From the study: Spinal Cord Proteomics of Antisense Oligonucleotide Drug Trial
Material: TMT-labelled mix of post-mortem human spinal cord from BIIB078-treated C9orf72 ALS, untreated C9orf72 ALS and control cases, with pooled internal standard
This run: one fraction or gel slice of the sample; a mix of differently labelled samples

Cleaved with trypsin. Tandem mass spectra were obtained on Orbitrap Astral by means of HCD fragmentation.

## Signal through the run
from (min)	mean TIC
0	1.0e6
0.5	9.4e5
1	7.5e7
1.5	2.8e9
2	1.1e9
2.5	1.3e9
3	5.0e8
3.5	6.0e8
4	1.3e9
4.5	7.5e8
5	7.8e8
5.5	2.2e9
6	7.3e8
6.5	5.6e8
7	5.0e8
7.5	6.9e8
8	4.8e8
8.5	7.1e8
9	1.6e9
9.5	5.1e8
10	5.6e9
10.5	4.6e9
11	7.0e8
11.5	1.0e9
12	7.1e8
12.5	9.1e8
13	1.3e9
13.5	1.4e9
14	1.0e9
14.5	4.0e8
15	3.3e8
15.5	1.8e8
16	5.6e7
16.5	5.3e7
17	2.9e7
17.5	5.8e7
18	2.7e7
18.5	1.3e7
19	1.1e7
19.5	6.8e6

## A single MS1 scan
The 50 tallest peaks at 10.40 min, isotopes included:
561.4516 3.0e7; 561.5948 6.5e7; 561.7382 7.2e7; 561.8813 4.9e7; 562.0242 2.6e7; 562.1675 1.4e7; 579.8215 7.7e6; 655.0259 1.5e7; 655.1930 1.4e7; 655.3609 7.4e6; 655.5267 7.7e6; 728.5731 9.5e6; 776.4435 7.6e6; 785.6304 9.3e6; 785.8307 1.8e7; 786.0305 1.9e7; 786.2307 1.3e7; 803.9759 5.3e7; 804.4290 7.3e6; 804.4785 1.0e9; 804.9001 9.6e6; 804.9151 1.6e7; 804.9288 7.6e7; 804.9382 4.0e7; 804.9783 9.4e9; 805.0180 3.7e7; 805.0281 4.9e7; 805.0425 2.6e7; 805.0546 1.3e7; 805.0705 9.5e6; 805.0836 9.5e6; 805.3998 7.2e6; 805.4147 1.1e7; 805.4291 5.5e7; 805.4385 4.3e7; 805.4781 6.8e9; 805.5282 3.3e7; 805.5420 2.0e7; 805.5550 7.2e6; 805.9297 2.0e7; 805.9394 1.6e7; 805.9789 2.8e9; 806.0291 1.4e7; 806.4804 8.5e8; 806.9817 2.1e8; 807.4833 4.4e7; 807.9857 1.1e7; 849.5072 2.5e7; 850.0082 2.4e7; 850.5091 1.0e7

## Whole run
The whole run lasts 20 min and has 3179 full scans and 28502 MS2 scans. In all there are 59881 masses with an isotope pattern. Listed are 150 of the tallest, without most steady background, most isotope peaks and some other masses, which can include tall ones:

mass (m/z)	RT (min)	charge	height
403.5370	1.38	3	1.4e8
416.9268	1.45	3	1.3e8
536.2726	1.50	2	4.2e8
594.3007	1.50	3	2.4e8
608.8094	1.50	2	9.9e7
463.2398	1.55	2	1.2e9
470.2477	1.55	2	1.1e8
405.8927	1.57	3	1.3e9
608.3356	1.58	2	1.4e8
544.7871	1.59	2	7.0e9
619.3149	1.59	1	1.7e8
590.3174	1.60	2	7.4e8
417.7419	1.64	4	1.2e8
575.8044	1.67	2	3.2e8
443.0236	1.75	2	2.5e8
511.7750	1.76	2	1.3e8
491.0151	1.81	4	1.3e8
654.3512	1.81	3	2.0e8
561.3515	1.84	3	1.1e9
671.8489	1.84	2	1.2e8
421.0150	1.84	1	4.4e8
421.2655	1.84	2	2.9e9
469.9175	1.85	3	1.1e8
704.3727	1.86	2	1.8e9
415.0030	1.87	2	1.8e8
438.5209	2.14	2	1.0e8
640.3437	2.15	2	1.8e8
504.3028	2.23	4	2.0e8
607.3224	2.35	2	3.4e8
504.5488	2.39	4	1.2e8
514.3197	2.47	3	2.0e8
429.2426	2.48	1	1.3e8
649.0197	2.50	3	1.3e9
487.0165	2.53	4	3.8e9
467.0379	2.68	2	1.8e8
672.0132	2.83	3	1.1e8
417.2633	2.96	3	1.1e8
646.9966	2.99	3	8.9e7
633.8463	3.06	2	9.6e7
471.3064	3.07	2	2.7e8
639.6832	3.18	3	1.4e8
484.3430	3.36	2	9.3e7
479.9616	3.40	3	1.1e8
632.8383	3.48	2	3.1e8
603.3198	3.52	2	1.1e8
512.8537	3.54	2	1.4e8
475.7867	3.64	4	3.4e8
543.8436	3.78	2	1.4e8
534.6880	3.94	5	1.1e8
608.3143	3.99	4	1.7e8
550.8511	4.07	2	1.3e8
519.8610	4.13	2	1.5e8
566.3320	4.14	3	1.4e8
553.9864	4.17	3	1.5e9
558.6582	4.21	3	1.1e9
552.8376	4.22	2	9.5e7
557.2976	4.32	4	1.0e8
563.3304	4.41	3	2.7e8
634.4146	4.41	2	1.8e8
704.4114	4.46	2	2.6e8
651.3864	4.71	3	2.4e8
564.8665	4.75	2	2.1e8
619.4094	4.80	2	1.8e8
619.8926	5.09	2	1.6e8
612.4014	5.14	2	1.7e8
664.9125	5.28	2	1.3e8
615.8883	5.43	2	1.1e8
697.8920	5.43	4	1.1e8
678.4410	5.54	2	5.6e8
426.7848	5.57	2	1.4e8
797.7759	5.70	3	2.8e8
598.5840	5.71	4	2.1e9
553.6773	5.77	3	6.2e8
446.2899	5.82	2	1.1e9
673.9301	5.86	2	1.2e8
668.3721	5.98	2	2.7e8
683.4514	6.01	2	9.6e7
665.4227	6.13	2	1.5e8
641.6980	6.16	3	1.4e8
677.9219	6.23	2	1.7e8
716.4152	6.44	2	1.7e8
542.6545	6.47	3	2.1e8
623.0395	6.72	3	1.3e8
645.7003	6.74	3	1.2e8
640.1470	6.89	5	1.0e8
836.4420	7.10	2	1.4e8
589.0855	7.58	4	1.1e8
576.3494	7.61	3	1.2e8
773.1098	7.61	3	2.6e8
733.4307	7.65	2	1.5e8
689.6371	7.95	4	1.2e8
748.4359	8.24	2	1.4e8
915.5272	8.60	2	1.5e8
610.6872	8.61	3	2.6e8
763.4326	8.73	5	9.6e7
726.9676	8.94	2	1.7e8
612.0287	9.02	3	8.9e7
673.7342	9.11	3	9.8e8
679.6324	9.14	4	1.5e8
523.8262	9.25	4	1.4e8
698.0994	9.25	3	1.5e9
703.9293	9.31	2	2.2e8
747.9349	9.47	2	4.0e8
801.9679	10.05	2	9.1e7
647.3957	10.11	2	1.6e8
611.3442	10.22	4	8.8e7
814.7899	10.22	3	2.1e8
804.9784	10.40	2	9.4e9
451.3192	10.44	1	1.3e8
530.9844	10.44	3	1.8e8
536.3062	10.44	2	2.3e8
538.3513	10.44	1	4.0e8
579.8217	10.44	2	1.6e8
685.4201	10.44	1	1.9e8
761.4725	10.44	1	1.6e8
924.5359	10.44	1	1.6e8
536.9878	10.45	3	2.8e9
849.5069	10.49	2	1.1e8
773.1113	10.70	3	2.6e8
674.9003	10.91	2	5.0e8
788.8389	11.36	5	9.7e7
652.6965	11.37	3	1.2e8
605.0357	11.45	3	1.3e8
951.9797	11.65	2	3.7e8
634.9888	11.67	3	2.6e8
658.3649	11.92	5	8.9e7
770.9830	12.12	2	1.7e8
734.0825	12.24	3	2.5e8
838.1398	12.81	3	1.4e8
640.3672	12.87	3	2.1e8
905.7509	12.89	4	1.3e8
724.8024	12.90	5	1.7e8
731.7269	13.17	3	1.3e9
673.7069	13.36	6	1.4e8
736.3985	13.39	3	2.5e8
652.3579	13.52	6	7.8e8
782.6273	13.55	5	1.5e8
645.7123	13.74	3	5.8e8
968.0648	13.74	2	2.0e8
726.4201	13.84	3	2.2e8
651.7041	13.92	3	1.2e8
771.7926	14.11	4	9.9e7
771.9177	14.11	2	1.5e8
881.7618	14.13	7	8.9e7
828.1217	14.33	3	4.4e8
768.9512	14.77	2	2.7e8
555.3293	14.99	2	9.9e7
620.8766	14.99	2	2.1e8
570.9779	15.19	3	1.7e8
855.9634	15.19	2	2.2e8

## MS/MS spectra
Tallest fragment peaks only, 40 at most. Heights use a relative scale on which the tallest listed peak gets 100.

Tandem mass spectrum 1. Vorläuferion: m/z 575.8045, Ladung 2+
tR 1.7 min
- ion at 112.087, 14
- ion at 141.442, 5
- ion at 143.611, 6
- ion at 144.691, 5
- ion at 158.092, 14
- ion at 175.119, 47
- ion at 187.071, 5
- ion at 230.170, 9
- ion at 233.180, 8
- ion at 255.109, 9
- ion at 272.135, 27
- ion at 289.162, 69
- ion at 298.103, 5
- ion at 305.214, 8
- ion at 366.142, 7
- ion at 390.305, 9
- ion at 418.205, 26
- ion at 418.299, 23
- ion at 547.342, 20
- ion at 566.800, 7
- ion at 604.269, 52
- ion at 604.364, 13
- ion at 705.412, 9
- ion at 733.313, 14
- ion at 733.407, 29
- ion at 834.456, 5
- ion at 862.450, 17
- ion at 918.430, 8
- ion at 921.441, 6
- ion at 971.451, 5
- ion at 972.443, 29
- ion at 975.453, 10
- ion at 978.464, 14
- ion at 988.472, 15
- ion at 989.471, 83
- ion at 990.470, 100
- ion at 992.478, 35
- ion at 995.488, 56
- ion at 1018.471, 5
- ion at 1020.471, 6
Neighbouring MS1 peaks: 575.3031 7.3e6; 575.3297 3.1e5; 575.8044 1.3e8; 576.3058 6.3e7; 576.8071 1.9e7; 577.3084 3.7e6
First choice: (tmtpro)-LEGEENR (firm)
Fragment assignments: y1 175.119 | y2 289.162 | y3 418.205 | y5 604.269 | y6 733.313 | b1 418.299 | b2 547.342 | b3 604.364 | b4 733.407 | b5 862.450 | y1-NH3 158.092 | y2-NH3 272.135 | a1 390.305 | a4 705.412 | a5 834.456 | precursor-H2O^2 566.800 | internal-EG 187.071 | immonium R-NH3 112.087 | intact tag 305.214

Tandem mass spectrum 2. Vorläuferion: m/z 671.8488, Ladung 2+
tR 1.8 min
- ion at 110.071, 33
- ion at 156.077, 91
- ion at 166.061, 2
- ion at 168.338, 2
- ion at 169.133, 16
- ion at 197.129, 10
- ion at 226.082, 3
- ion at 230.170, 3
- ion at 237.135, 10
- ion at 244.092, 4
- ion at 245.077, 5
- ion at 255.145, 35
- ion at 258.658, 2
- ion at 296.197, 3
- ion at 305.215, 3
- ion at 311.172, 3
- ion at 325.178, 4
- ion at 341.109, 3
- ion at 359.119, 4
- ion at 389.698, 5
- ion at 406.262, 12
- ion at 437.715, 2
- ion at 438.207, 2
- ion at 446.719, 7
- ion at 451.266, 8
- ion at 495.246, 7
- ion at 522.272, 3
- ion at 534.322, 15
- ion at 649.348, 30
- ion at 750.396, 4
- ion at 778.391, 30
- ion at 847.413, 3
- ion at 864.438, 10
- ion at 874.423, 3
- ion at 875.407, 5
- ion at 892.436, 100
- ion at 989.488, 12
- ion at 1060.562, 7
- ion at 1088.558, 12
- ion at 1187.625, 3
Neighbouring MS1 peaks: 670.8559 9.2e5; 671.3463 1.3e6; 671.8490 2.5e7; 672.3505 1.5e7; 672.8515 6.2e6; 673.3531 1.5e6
First choice: (tmtpro)-TQDENPVVH (firm)
Fragment assignments: y1 156.077 | y2 255.145 | y4 451.266 | b1 406.262 | b2 534.322 | b3 649.348 | b4 778.391 | b5 892.436 | b6 989.488 | b7 1088.558 | b8 1187.625 | y2-H2O 237.135 | b5-H2O 874.423 | b5-NH3 875.407 | a4 750.396 | a5 864.438 | a7 1060.562 | internal-PV-CO 169.133 | internal-PV 197.129 | internal-QD 244.092 | internal-DE 245.077 | internal-PVV 296.197 | internal-NPV 311.172 | internal-DEN-H2O 341.109 | internal-DEN 359.119 | immonium H 110.071 | intact tag 305.215

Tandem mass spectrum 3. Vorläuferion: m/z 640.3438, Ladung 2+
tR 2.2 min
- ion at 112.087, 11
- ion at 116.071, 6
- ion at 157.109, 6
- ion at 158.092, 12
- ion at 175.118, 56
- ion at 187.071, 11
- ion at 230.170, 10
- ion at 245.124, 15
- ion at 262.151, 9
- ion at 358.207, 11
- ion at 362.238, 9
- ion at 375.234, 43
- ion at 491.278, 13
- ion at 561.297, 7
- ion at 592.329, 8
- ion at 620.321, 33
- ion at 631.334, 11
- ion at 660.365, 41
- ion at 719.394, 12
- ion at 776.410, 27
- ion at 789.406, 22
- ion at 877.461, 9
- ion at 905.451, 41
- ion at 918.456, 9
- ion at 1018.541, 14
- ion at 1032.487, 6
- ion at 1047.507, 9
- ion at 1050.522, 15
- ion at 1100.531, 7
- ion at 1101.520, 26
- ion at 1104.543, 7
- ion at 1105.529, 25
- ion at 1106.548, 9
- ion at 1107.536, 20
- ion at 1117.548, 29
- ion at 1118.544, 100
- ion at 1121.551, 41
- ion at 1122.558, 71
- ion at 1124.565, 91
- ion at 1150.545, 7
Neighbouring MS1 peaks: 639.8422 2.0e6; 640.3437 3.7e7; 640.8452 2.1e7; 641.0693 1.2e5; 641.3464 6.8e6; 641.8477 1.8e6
First choice: (tmtpro)-GEEVGELSR (firm)
Fragment assignments: y1 175.118 | y2 262.151 | y3 375.234 | y5 561.297 | y6 660.365 | y7 789.406 | y8 918.456 | b1 362.238 | b2 491.278 | b3 620.321 | b4 719.394 | b5 776.410 | b6 905.451 | b7 1018.541 | y1-H2O 157.109 | y1-NH3 158.092 | y2-NH3 245.124 | y3-NH3 358.207 | a3 592.329 | a6 877.461 | precursor-H2O^2 631.334 | internal-GE 187.071 | immonium R-NH3 112.087

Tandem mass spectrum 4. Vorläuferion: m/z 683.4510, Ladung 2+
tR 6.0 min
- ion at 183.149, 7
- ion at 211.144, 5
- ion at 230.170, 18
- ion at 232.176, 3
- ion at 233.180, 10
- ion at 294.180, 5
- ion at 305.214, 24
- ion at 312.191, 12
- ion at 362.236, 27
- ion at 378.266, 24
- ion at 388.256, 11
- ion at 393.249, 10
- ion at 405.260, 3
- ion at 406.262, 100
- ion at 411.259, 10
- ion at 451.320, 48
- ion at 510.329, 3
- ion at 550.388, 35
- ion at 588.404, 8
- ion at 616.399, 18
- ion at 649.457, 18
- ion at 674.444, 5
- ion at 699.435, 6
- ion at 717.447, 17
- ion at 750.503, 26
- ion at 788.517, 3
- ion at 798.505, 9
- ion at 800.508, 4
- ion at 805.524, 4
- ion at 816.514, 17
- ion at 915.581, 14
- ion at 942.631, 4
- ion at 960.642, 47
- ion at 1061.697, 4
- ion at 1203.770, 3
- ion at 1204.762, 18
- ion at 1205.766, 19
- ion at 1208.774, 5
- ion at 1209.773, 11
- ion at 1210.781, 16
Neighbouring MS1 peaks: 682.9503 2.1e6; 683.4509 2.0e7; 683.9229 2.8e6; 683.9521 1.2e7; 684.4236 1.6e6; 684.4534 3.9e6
First choice: (tmtpro)-TPITVVK(tmtpro) (firm)
Fragment assignments: y1 451.320 | y2 550.388 | y3 649.457 | y4 750.503 | y6 960.642 | b1 406.262 | b3 616.399 | b4 717.447 | b5 816.514 | b6 915.581 | y6-H2O 942.631 | b4-H2O 699.435 | b5-H2O 798.505 | a1 378.266 | a3 588.404 | a5 788.517 | precursor-H2O^2 674.444 | internal-PI-CO 183.149 | internal-PI 211.144 | internal-PIT-H2O 294.180 | internal-PIT 312.191 | internal-PITV 411.259 | internal-PITVV 510.329 | intact tag 305.214

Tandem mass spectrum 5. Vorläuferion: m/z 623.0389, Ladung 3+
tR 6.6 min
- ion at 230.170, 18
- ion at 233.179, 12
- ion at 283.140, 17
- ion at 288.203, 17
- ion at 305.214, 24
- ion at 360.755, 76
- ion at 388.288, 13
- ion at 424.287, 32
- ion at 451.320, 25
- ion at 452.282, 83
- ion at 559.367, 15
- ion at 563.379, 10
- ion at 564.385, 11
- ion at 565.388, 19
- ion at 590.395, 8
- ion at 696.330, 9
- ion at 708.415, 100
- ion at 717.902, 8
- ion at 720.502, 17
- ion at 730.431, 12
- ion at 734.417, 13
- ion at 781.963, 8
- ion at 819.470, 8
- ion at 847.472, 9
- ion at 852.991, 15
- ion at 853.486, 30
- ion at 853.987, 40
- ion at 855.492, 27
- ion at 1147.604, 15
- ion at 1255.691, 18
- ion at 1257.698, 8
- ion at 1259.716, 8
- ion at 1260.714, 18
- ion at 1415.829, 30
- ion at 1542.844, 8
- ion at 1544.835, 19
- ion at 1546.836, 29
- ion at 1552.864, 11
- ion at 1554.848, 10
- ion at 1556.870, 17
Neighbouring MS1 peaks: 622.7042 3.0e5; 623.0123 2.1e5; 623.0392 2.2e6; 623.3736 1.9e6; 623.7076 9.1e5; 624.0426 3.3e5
First choice: (tmtpro)-FPGQLNADLRK(tmtpro) (firm)
Fragment assignments: y1 451.320 | y3 720.502 | y3^2 360.755 | y10 1415.829 | y10^2 708.415 | b1 452.282 | b4 734.417 | b8 1147.604 | y2-NH3 590.395 | a1 424.287 | internal-PGQ 283.140 | intact tag 305.214

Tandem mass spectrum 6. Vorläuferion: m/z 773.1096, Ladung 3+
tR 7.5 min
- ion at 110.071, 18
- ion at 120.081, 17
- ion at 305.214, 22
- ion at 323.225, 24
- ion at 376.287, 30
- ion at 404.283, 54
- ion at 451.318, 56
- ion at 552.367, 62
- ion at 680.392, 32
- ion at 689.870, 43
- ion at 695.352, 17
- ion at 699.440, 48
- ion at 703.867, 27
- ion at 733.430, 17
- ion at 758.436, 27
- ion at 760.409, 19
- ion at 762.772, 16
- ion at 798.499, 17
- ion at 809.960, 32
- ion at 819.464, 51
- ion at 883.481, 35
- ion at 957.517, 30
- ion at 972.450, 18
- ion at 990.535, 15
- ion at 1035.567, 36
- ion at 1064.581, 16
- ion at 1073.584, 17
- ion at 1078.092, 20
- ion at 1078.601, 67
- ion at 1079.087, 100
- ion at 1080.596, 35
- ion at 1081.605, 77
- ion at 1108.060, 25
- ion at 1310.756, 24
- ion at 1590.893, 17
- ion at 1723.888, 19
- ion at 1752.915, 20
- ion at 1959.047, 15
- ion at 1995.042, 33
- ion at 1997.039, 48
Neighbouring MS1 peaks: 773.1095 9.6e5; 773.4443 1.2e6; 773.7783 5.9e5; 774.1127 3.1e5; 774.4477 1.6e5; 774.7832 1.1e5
First choice: (tmtpro)-VFEGNRPTNSIVFTK(tmtpro) (firm)
Fragment assignments: y1 451.318 | y2 552.367 | y3 699.440 | y4 798.499 | y9 1310.756 | y12^2 819.464 | y14^2 957.517 | b1 404.283 | b3 680.392 | b10^2 703.867 | b11^2 760.409 | b13^2 883.481 | b6-NH3 990.535 | b10-NH3^2 695.352 | a1 376.287 | immonium F 120.081 | intact tag 305.214

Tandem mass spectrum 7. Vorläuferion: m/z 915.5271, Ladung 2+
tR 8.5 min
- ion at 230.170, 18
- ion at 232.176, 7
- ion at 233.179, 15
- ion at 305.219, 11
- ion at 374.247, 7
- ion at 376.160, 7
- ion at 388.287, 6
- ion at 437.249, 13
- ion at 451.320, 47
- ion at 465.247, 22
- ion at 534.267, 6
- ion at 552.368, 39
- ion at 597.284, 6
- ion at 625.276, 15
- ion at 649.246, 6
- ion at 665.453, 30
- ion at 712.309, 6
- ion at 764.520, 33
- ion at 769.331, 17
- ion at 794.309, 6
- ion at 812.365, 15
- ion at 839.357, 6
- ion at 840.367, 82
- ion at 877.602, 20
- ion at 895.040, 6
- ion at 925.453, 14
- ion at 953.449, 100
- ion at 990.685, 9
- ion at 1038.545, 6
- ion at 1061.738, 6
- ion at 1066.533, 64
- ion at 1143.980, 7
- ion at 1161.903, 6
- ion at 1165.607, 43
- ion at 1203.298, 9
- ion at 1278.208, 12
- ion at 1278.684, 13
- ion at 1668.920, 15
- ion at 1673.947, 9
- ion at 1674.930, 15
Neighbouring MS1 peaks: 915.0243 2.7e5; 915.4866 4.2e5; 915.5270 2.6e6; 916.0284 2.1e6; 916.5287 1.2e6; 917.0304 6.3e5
First choice: (tmtpro)-C(cam)C(cam)SGAIIVLTK(tmtpro) (firm)
Fragment assignments: y1 451.320 | y2 552.368 | y3 665.453 | y4 764.520 | y5 877.602 | y6 990.685 | b1 465.247 | b2 625.276 | b3 712.309 | b4 769.331 | b5 840.367 | b6 953.449 | b7 1066.533 | b8 1165.607 | b9 1278.684 | a1 437.249 | a2 597.284 | a6 925.453 | a7 1038.545

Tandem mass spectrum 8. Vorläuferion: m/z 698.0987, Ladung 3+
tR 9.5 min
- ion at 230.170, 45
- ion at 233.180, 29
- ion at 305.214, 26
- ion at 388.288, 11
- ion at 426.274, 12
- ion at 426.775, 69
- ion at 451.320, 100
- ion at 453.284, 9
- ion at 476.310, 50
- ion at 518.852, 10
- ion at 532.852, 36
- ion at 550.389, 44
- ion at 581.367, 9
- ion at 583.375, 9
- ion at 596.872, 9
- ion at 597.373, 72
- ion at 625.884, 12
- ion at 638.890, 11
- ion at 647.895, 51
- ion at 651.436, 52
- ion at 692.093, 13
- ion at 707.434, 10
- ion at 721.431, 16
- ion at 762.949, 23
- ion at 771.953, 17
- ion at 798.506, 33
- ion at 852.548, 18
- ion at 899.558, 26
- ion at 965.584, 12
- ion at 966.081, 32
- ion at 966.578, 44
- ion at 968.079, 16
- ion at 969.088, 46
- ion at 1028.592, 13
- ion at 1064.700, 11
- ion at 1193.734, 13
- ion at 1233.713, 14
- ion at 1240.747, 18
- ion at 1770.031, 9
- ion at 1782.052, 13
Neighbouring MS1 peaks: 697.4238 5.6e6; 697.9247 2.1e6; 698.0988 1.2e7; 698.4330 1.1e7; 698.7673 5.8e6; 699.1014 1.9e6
First choice: (tmtpro)-K(tmtpro)DVLETFTVK(tmtpro) (firm)
Fragment assignments: y1 451.320 | y2 550.389 | y3 651.436 | y4 798.506 | y5 899.558 | y6 1028.592 | y8 1240.747 | b2 852.548 | b2^2 426.775 | b3^2 476.310 | b4 1064.700 | b4^2 532.852 | b5 1193.734 | b5^2 597.373 | b6^2 647.895 | b7^2 721.431 | b8^2 771.953 | b6-H2O^2 638.890 | b8-H2O^2 762.949 | precursor-H2O^3 692.093 | intact tag 305.214

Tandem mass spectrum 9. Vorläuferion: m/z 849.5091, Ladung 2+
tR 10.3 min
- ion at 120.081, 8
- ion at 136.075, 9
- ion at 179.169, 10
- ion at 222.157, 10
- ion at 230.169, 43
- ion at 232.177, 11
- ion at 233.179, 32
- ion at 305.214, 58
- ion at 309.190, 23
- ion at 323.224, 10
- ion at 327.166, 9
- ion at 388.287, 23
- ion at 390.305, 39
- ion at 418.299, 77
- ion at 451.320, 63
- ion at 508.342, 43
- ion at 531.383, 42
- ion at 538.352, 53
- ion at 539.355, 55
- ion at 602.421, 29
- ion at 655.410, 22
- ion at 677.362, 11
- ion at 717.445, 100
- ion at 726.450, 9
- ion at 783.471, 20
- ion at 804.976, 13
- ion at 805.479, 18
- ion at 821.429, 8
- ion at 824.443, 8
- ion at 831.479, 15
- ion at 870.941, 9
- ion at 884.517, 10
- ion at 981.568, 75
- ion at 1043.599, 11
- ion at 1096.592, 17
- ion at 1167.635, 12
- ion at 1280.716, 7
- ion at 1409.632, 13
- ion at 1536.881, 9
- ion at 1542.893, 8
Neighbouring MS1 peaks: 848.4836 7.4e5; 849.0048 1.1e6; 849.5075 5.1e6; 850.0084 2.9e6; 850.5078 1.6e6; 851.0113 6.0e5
First choice: (tmtpro)-LLADPTGAFGK(tmtpro) (firm)
Fragment assignments: y1 451.320 | y2 508.342 | y3 655.410 | y4 726.450 | y5 783.471 | y6 884.517 | y7 981.568 | y8 1096.592 | y9 1167.635 | y10 1280.716 | b1 418.299 | b2 531.383 | b3 602.421 | b4 717.445 | b8 1043.599 | a1 390.305 | internal-PTGA 327.166 | immonium F 120.081 | intact tag 305.214

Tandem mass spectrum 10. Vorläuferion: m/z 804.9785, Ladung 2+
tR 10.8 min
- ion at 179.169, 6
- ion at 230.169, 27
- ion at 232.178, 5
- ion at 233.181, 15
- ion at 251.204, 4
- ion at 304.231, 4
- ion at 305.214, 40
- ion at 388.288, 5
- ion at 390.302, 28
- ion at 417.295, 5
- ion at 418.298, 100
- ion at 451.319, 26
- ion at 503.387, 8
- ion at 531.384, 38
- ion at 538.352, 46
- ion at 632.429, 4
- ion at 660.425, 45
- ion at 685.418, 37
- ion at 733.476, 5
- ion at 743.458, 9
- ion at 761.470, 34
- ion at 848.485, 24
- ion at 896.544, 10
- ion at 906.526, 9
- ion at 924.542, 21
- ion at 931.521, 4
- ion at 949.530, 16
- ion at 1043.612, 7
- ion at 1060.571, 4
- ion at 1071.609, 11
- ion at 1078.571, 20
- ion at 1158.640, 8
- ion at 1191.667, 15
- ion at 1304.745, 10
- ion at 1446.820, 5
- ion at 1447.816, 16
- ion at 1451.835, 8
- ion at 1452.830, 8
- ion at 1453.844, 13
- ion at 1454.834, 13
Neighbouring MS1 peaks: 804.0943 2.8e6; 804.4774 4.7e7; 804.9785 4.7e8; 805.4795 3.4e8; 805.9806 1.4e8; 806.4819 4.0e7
First choice: (tmtpro)-LIETYFSK(tmtpro) (firm)
Fragment assignments: y1 451.319 | y2 538.352 | y3 685.418 | y4 848.485 | y5 949.530 | y6 1078.571 | y7 1191.667 | b1 418.298 | b2 531.384 | b3 660.425 | b4 761.470 | b5 924.542 | b6 1071.609 | b7 1158.640 | y5-H2O 931.521 | y6-H2O 1060.571 | b4-H2O 743.458 | b5-H2O 906.526 | a1 390.302 | a2 503.387 | a3 632.429 | a4 733.476 | a5 896.544 | a6 1043.612 | intact tag 305.214

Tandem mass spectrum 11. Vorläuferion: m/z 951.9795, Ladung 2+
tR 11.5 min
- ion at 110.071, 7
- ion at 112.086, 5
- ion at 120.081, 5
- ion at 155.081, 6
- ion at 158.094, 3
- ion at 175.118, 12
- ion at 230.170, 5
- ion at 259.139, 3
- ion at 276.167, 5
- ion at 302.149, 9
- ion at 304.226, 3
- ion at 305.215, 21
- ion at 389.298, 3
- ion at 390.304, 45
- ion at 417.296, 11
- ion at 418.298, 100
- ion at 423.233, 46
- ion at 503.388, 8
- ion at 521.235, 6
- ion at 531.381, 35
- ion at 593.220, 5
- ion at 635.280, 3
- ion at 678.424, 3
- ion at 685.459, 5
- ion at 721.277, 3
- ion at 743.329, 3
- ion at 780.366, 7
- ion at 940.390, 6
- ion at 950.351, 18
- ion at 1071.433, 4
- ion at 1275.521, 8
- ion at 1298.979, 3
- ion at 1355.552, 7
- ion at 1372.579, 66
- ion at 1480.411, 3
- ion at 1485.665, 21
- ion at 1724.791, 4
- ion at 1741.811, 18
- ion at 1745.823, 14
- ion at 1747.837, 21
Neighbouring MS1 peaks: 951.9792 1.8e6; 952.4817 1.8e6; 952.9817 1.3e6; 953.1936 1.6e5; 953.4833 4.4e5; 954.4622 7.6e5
First choice: (tmtpro)-IIPGFMC(cam)QGGDFTR (firm)
Fragment assignments: y1 175.118 | y2 276.167 | y3 423.233 | y7 780.366 | y8 940.390 | y9 1071.433 | y11 1275.521 | y12 1372.579 | y13 1485.665 | y13^2 743.329 | b1 418.298 | b2 531.381 | b4 685.459 | y1-NH3 158.094 | y2-NH3 259.139 | y4-NH3 521.235 | y6-NH3 635.280 | y12-NH3 1355.552 | a1 390.304 | a2 503.388 | internal-PG 155.081 | internal-PGF 302.149 | internal-PGFMC(cam) 593.220 | internal-PGFMC(cam)Q 721.277 | immonium R-NH3 112.086 | immonium F 120.081 | intact tag 305.215

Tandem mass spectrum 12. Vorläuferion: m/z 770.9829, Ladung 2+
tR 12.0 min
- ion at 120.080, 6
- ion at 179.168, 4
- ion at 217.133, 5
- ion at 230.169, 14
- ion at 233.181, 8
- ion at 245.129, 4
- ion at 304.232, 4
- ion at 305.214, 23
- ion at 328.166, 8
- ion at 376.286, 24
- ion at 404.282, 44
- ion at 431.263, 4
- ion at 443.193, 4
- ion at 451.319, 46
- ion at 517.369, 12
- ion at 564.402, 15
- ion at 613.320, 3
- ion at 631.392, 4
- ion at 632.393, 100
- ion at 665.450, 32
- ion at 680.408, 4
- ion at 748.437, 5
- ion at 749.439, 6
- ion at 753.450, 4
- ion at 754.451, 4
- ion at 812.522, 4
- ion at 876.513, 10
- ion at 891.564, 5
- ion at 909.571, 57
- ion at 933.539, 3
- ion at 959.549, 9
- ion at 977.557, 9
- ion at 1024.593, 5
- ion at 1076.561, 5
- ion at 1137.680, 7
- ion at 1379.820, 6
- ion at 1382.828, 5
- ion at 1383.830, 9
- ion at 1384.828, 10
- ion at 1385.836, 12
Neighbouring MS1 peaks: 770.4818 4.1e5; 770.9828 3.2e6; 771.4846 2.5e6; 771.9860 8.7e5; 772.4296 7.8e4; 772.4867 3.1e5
First choice: (tmtpro)-VLDPFTIK(tmtpro) (firm)
Fragment assignments: y1 451.319 | y2 564.402 | y3 665.450 | y4 812.522 | y5 909.571 | y6 1024.593 | y7 1137.680 | b1 404.282 | b2 517.369 | b3 632.393 | b5 876.513 | b6 977.557 | y5-H2O 891.564 | b6-H2O 959.549 | a1 376.286 | internal-PF-CO 217.133 | internal-PF 245.129 | immonium F 120.080 | intact tag 305.214

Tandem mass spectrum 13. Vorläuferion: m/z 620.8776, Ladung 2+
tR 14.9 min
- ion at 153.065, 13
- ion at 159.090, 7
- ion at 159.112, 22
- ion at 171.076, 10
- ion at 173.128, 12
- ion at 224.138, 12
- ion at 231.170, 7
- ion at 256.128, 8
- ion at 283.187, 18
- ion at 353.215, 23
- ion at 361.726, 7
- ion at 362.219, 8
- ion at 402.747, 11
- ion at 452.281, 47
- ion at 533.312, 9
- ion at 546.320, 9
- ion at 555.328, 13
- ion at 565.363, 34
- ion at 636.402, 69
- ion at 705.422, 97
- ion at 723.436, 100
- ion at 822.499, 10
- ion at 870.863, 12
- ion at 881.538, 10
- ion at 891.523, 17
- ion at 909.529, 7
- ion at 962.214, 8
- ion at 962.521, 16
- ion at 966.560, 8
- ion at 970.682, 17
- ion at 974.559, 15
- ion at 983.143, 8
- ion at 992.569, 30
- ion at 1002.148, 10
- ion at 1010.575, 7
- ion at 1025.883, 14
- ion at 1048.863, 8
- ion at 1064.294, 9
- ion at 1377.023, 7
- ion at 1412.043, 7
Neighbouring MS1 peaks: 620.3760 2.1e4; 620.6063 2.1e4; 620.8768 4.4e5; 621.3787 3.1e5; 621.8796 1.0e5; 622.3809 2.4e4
First choice: (tmtpro)-FLASVSTVL (firm)
Fragment assignments: y2 231.170 | b1 452.281 | b2 565.363 | b3 636.402 | b4 723.436 | b5 822.499 | b6 909.529 | b7 1010.575 | b4-H2O 705.422 | b6-H2O 891.523 | b7-H2O 992.569 | a6 881.538

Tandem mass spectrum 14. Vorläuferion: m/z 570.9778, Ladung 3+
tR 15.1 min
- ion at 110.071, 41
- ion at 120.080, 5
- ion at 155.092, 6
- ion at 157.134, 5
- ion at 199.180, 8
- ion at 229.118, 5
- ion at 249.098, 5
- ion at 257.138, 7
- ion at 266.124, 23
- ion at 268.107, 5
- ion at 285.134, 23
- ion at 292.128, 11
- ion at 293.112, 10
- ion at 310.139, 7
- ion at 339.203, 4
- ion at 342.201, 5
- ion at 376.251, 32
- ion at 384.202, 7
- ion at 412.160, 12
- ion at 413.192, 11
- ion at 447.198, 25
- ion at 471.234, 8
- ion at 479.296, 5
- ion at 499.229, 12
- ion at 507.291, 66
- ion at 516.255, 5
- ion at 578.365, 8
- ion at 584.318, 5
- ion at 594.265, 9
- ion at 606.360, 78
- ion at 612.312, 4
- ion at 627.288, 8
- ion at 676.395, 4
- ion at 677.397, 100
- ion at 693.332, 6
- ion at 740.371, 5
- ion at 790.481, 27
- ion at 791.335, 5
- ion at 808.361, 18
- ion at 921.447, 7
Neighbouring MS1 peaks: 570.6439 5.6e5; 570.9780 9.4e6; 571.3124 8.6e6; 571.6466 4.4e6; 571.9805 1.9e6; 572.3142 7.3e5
First choice: (tmtpro)-AMVALIDVFHQY (firm)
Fragment assignments: y2 310.139 | y3 447.198 | y4 594.265 | y5 693.332 | y6 808.361 | y7 921.447 | b1 376.251 | b2 507.291 | b3 606.360 | b4 677.397 | b5 790.481 | y2-H2O 292.128 | y2-NH3 293.112 | y6-NH3 791.335 | a2 479.296 | a3 578.365 | internal-ID 229.118 | internal-FH-CO 257.138 | internal-HQ 266.124 | internal-FH 285.134 | internal-LID 342.201 | internal-VFH 384.202 | internal-FHQ 413.192 | internal-DVFH 499.229 | immonium H 110.071 | immonium F 120.080

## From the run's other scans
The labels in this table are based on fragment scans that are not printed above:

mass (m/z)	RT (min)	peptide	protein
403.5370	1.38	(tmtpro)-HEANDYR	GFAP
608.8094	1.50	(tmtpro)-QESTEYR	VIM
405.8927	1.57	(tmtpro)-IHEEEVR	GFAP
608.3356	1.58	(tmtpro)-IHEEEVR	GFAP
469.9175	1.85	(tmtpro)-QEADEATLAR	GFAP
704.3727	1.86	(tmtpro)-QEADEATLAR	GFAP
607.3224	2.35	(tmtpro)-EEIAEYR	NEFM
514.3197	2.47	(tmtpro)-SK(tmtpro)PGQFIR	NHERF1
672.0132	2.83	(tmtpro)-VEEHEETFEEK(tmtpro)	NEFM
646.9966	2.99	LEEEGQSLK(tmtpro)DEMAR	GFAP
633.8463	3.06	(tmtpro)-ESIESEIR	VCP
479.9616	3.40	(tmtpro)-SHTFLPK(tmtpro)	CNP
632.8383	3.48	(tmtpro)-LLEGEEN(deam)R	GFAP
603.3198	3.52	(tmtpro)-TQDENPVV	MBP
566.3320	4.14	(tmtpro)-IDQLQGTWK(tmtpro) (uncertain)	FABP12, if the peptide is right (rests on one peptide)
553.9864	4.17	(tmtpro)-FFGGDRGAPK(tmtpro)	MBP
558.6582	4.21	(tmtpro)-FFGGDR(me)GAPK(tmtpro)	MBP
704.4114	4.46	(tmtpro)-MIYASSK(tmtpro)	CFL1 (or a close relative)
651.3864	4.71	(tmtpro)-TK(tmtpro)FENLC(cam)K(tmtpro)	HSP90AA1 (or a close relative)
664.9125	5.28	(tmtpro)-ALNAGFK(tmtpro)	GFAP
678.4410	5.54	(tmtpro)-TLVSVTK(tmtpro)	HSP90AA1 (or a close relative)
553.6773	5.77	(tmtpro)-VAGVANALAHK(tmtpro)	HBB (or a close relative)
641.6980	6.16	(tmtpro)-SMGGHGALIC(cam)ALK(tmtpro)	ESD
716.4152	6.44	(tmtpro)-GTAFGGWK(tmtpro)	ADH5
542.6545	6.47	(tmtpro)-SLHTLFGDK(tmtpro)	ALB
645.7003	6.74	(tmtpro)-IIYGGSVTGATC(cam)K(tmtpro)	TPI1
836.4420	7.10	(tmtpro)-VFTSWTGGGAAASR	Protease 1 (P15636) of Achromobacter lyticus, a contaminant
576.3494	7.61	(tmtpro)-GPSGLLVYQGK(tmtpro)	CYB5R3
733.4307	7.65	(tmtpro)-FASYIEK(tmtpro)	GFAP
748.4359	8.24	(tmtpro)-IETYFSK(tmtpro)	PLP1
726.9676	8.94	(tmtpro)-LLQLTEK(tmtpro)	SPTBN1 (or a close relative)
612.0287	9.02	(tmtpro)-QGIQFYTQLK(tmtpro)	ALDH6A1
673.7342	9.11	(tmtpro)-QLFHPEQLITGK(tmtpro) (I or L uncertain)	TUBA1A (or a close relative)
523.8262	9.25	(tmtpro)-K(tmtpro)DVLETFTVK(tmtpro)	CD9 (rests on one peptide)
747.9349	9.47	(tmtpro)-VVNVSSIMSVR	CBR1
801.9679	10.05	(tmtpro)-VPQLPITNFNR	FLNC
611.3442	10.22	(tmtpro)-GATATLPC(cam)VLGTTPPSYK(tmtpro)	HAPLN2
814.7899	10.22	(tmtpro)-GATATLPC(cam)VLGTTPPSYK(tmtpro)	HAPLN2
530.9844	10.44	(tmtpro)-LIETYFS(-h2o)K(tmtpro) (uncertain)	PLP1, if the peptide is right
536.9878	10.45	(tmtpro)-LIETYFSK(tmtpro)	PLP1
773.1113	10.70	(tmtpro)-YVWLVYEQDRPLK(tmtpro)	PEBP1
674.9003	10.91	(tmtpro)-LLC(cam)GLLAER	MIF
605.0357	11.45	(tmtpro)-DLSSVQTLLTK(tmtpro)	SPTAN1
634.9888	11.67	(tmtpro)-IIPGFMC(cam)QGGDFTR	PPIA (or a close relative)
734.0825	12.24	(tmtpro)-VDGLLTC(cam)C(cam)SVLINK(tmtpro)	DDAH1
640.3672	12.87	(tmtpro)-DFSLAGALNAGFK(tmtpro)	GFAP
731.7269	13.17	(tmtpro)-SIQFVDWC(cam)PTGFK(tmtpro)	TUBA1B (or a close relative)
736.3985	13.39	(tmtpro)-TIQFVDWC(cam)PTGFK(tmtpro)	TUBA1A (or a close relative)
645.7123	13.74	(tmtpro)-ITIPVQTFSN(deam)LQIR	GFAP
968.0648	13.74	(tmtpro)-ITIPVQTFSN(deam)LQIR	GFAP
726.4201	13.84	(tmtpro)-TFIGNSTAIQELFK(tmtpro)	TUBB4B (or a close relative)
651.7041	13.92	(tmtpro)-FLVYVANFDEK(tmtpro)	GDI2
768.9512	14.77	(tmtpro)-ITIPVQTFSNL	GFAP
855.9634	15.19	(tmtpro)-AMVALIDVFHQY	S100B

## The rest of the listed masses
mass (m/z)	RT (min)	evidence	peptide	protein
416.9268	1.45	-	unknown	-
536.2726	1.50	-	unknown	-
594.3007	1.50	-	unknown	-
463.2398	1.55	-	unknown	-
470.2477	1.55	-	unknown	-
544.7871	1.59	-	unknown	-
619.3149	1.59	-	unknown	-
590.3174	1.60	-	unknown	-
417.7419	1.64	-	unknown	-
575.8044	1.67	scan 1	(tmtpro)-LEGEENR	GFAP
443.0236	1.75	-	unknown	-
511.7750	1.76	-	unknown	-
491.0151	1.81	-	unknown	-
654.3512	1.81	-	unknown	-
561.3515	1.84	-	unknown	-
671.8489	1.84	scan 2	(tmtpro)-TQDENPVVH	MBP
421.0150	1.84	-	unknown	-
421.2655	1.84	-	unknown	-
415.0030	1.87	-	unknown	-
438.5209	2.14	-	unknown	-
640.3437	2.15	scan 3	(tmtpro)-GEEVGELSR	CNP
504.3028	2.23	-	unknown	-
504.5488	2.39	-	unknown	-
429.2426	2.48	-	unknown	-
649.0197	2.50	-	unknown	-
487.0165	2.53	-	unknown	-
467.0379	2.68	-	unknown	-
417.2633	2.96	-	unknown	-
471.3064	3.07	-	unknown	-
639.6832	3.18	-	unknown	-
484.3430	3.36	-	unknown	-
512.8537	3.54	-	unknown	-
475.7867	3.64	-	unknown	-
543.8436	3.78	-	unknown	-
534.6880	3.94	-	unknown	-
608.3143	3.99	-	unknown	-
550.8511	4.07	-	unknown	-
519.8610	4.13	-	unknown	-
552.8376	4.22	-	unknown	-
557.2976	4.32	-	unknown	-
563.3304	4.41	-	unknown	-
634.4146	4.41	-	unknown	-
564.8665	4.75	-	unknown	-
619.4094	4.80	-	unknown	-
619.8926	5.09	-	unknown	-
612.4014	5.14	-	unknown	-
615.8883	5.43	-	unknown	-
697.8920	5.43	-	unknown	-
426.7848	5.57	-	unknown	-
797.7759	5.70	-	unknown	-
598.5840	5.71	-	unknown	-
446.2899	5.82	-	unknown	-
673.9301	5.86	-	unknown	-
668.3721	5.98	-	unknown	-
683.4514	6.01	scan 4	(tmtpro)-TPITVVK(tmtpro)	GSN
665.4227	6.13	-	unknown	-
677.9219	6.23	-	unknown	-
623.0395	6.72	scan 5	(tmtpro)-FPGQLNADLRK(tmtpro)	TUBB4B (or a close relative)
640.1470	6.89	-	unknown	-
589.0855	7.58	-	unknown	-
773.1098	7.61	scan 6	(tmtpro)-VFEGNRPTNSIVFTK(tmtpro)	GPI
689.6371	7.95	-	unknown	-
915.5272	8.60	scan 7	(tmtpro)-C(cam)C(cam)SGAIIVLTK(tmtpro)	PKM
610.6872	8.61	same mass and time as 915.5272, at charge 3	(tmtpro)-C(cam)C(cam)SGAIIVLTK(tmtpro)	PKM
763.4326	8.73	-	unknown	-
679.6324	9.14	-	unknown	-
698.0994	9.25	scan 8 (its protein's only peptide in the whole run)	(tmtpro)-K(tmtpro)DVLETFTVK(tmtpro)	CD9 (rests on one peptide)
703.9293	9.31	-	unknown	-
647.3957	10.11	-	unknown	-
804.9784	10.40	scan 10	(tmtpro)-LIETYFSK(tmtpro)	PLP1
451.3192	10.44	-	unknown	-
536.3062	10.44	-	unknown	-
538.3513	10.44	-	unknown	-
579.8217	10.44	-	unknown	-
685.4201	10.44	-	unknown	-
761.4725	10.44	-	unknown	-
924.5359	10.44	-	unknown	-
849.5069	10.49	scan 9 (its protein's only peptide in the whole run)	(tmtpro)-LLADPTGAFGK(tmtpro)	PRDX5 (rests on one peptide)
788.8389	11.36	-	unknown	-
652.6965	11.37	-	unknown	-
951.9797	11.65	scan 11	(tmtpro)-IIPGFMC(cam)QGGDFTR	PPIA (or a close relative)
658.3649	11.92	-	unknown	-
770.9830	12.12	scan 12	(tmtpro)-VLDPFTIK(tmtpro)	TKT (or a close relative)
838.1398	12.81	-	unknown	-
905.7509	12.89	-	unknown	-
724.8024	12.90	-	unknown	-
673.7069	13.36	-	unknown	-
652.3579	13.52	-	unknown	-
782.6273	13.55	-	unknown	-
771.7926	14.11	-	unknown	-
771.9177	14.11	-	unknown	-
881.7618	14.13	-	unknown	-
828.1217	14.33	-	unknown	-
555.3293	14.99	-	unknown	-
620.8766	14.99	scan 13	(tmtpro)-FLASVSTVL	HBA1 (or a close relative)
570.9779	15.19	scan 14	(tmtpro)-AMVALIDVFHQY	S100B

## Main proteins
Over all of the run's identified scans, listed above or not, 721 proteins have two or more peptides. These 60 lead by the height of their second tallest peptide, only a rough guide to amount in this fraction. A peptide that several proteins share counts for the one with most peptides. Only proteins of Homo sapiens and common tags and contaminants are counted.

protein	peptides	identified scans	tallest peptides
Glial fibrillary acidic protein (GFAP, P14136)	43	94	1.3e9 5.8e8 3.2e8
Phosphatidylethanolamine-binding protein 1 (PEBP1, P30086)	7	13	1.1e9 2.6e8 1.2e7
Tubulin alpha-1A chain (TUBA1A, Q71U36) (or a close relative)	23	56	9.8e8 2.5e8 7.4e7
Heat shock protein HSP 90-alpha (HSP90AA1, P07900)	15	21	5.6e8 2.4e8 1.5e7
Myelin proteolipid protein (PLP1, P60201)	16	68	9.4e9 1.4e8 8.2e7
Tubulin beta-4B chain (TUBB4B, P68371) (or a close relative)	20	27	2.2e8 1.3e8 3.1e7
Myelin basic protein (MBP, P02686)	22	48	1.5e9 1.2e8 1.1e8
Neurofilament medium polypeptide (NEFM, P07197)	23	34	3.4e8 1.1e8 4.9e7
2',3'-cyclic-nucleotide 3'-phosphodiesterase (CNP, P09543)	14	18	1.8e8 1.1e8 3.6e7
Spectrin alpha chain, non-erythrocytic 1 (SPTAN1, Q13813)	13	24	1.3e8 1.0e8 4.8e7
N(G),N(G)-dimethylarginine dimethylaminohydrolase 1 (DDAH1, O94760)	7	19	2.5e8 8.5e7 5.1e7
Hemoglobin subunit alpha (HBA1, P69905)	15	24	2.1e8 5.7e7 3.4e7
NADH-cytochrome b5 reductase 3 (CYB5R3, P00387)	6	10	1.2e8 5.5e7 1.1e7
Albumin (ALB, P02768)	27	47	2.1e8 4.4e7 3.8e7
Glucose-6-phosphate isomerase (GPI, P06744)	4	6	2.6e8 4.4e7 3.5e5
Heat shock cognate 71 kDa protein (HSPA8, P11142)	12	19	1.4e8 3.4e7 6.6e6
14-3-3 protein zeta/delta (YWHAZ, P63104)	7	16	3.1e7 3.1e7 2.5e6
Cytoplasmic dynein 1 heavy chain 1 (DYNC1H1, Q14204)	27	35	3.3e7 2.6e7 2.0e7
Hemoglobin subunit beta (HBB, P68871)	19	40	6.2e8 2.2e7 1.6e7
NADH dehydrogenase [ubiquinone] 1 alpha subcomplex subunit 8 (NDUFA8, P51970)	2	5	3.1e7 2.2e7
Glyceraldehyde-3-phosphate dehydrogenase (GAPDH, P04406)	16	25	2.8e7 2.1e7 1.2e7
Glutathione S-transferase P (GSTP1, P09211)	10	15	4.3e7 2.1e7 9.3e6
Hexokinase-1 (HK1, P19367)	4	8	2.1e7 2.1e7 3.3e6
Alpha-internexin (INA, Q16352)	4	7	6.5e7 2.1e7 1.5e7
Na(+)/H(+) exchange regulatory cofactor NHE-RF1 (NHERF1, O14745)	6	6	2.0e8 2.1e7 1.4e6
D-3-phosphoglycerate dehydrogenase (PHGDH, O43175)	4	7	3.9e7 1.9e7 6.7e5
Collagen alpha-3(VI) chain (COL6A3, P12111)	14	18	3.6e7 1.8e7 6.4e6
Metallothionein-3 (MT3, P25713)	4	6	4.6e7 1.8e7 5.4e5
Cytochrome c (CYCS, P99999)	3	6	4.0e7 1.8e7 5.1e5
Actin, cytoplasmic 2 (ACTG1, P63261) (or a close relative)	14	26	2.2e7 1.7e7 6.6e6
Protease 1 (P15636, Achromobacter lyticus), a common contaminant	11	16	1.4e8 1.6e7 8.4e6
L-lactate dehydrogenase A chain (LDHA, P00338)	5	9	4.8e7 1.6e7 5.2e6
Synaptic vesicle membrane protein VAT-1 homolog (VAT1, Q99536)	5	8	4.1e7 1.6e7 3.3e6
Neurofilament heavy polypeptide (NEFH, P12036)	15	20	6.3e7 1.5e7 1.0e7
Histone H2B type 1-J (H2BC11, P06899) (or a close relative)	3	7	1.5e7 1.5e7 4.1e5
14-3-3 protein theta (YWHAQ, P27348)	2	3	1.6e7 1.5e7
Plectin (PLEC, Q15149)	29	35	2.0e7 1.4e7 1.4e7
Pyruvate kinase PKM (PKM, P14618)	10	17	1.5e8 1.4e7 1.2e7
Cytoplasmic aconitate hydratase (ACO1, P21399)	5	10	4.1e7 1.4e7 6.8e6
Fibrinogen beta chain (FGB, P02675)	4	9	5.9e7 1.4e7 5.5e6
Alpha-1-acid glycoprotein 2 (ORM2, P19652)	3	5	1.8e7 1.4e7 2.8e6
Microtubule-associated protein 1B (MAP1B, P46821)	13	19	1.7e7 1.3e7 9.8e6
Tubulin alpha-1B chain (TUBA1B, P68363) (or a close relative)	2	11	1.3e9 1.3e7
Alpha-enolase (ENO1, P06733)	14	23	7.3e7 1.2e7 9.2e6
Vimentin (VIM, P08670)	8	11	9.9e7 1.2e7 8.3e6
Cytosolic non-specific dipeptidase (CNDP2, Q96KP4)	6	7	2.2e7 1.2e7 9.1e6
Rab GDP dissociation inhibitor alpha (GDI1, P31150)	5	6	1.4e7 1.2e7 3.9e6
CD166 antigen (ALCAM, Q13740)	3	6	1.4e7 1.2e7 4.4e6
Thiol S-methyltransferase TMT1A (TMT1A, Q9H8H3)	3	6	1.7e7 1.2e7 3.3e6
Peptidyl-prolyl cis-trans isomerase FKBP4 (FKBP4, Q02790)	3	5	2.9e7 1.2e7 1.5e6
Alcohol dehydrogenase class-3 (ADH5, P11766)	3	4	1.7e8 1.2e7 4.4e5
Myosin-9 (MYH9, P35579)	9	13	1.3e7 1.1e7 2.6e6
Elongation factor 1-alpha 1 (EEF1A1, P68104) (or a close relative)	8	11	1.6e7 1.1e7 2.6e6
ADP/ATP translocase 2 (SLC25A5, P05141)	6	9	1.3e7 1.1e7 3.6e6
Aldo-keto reductase family 1 member B1 (AKR1B1, P15121)	2	3	6.4e7 1.1e7
Spectrin beta chain, non-erythrocytic 1 (SPTBN1, Q01082)	20	27	1.7e8 1.0e7 4.0e6
Heat shock protein HSP 90-beta (HSP90AB1, P08238) (or a close relative)	4	5	4.2e7 1.0e7 2.4e5
Aldehyde dehydrogenase 1A1 (ALDH1A1, P00352)	9	16	6.0e7 9.7e6 2.4e6
Tenascin-R (TNR, Q92752)	6	8	9.9e6 9.0e6 5.4e6
Rab GDP dissociation inhibitor beta (GDI2, P50395)	5	8	1.2e8 8.9e6 5.0e6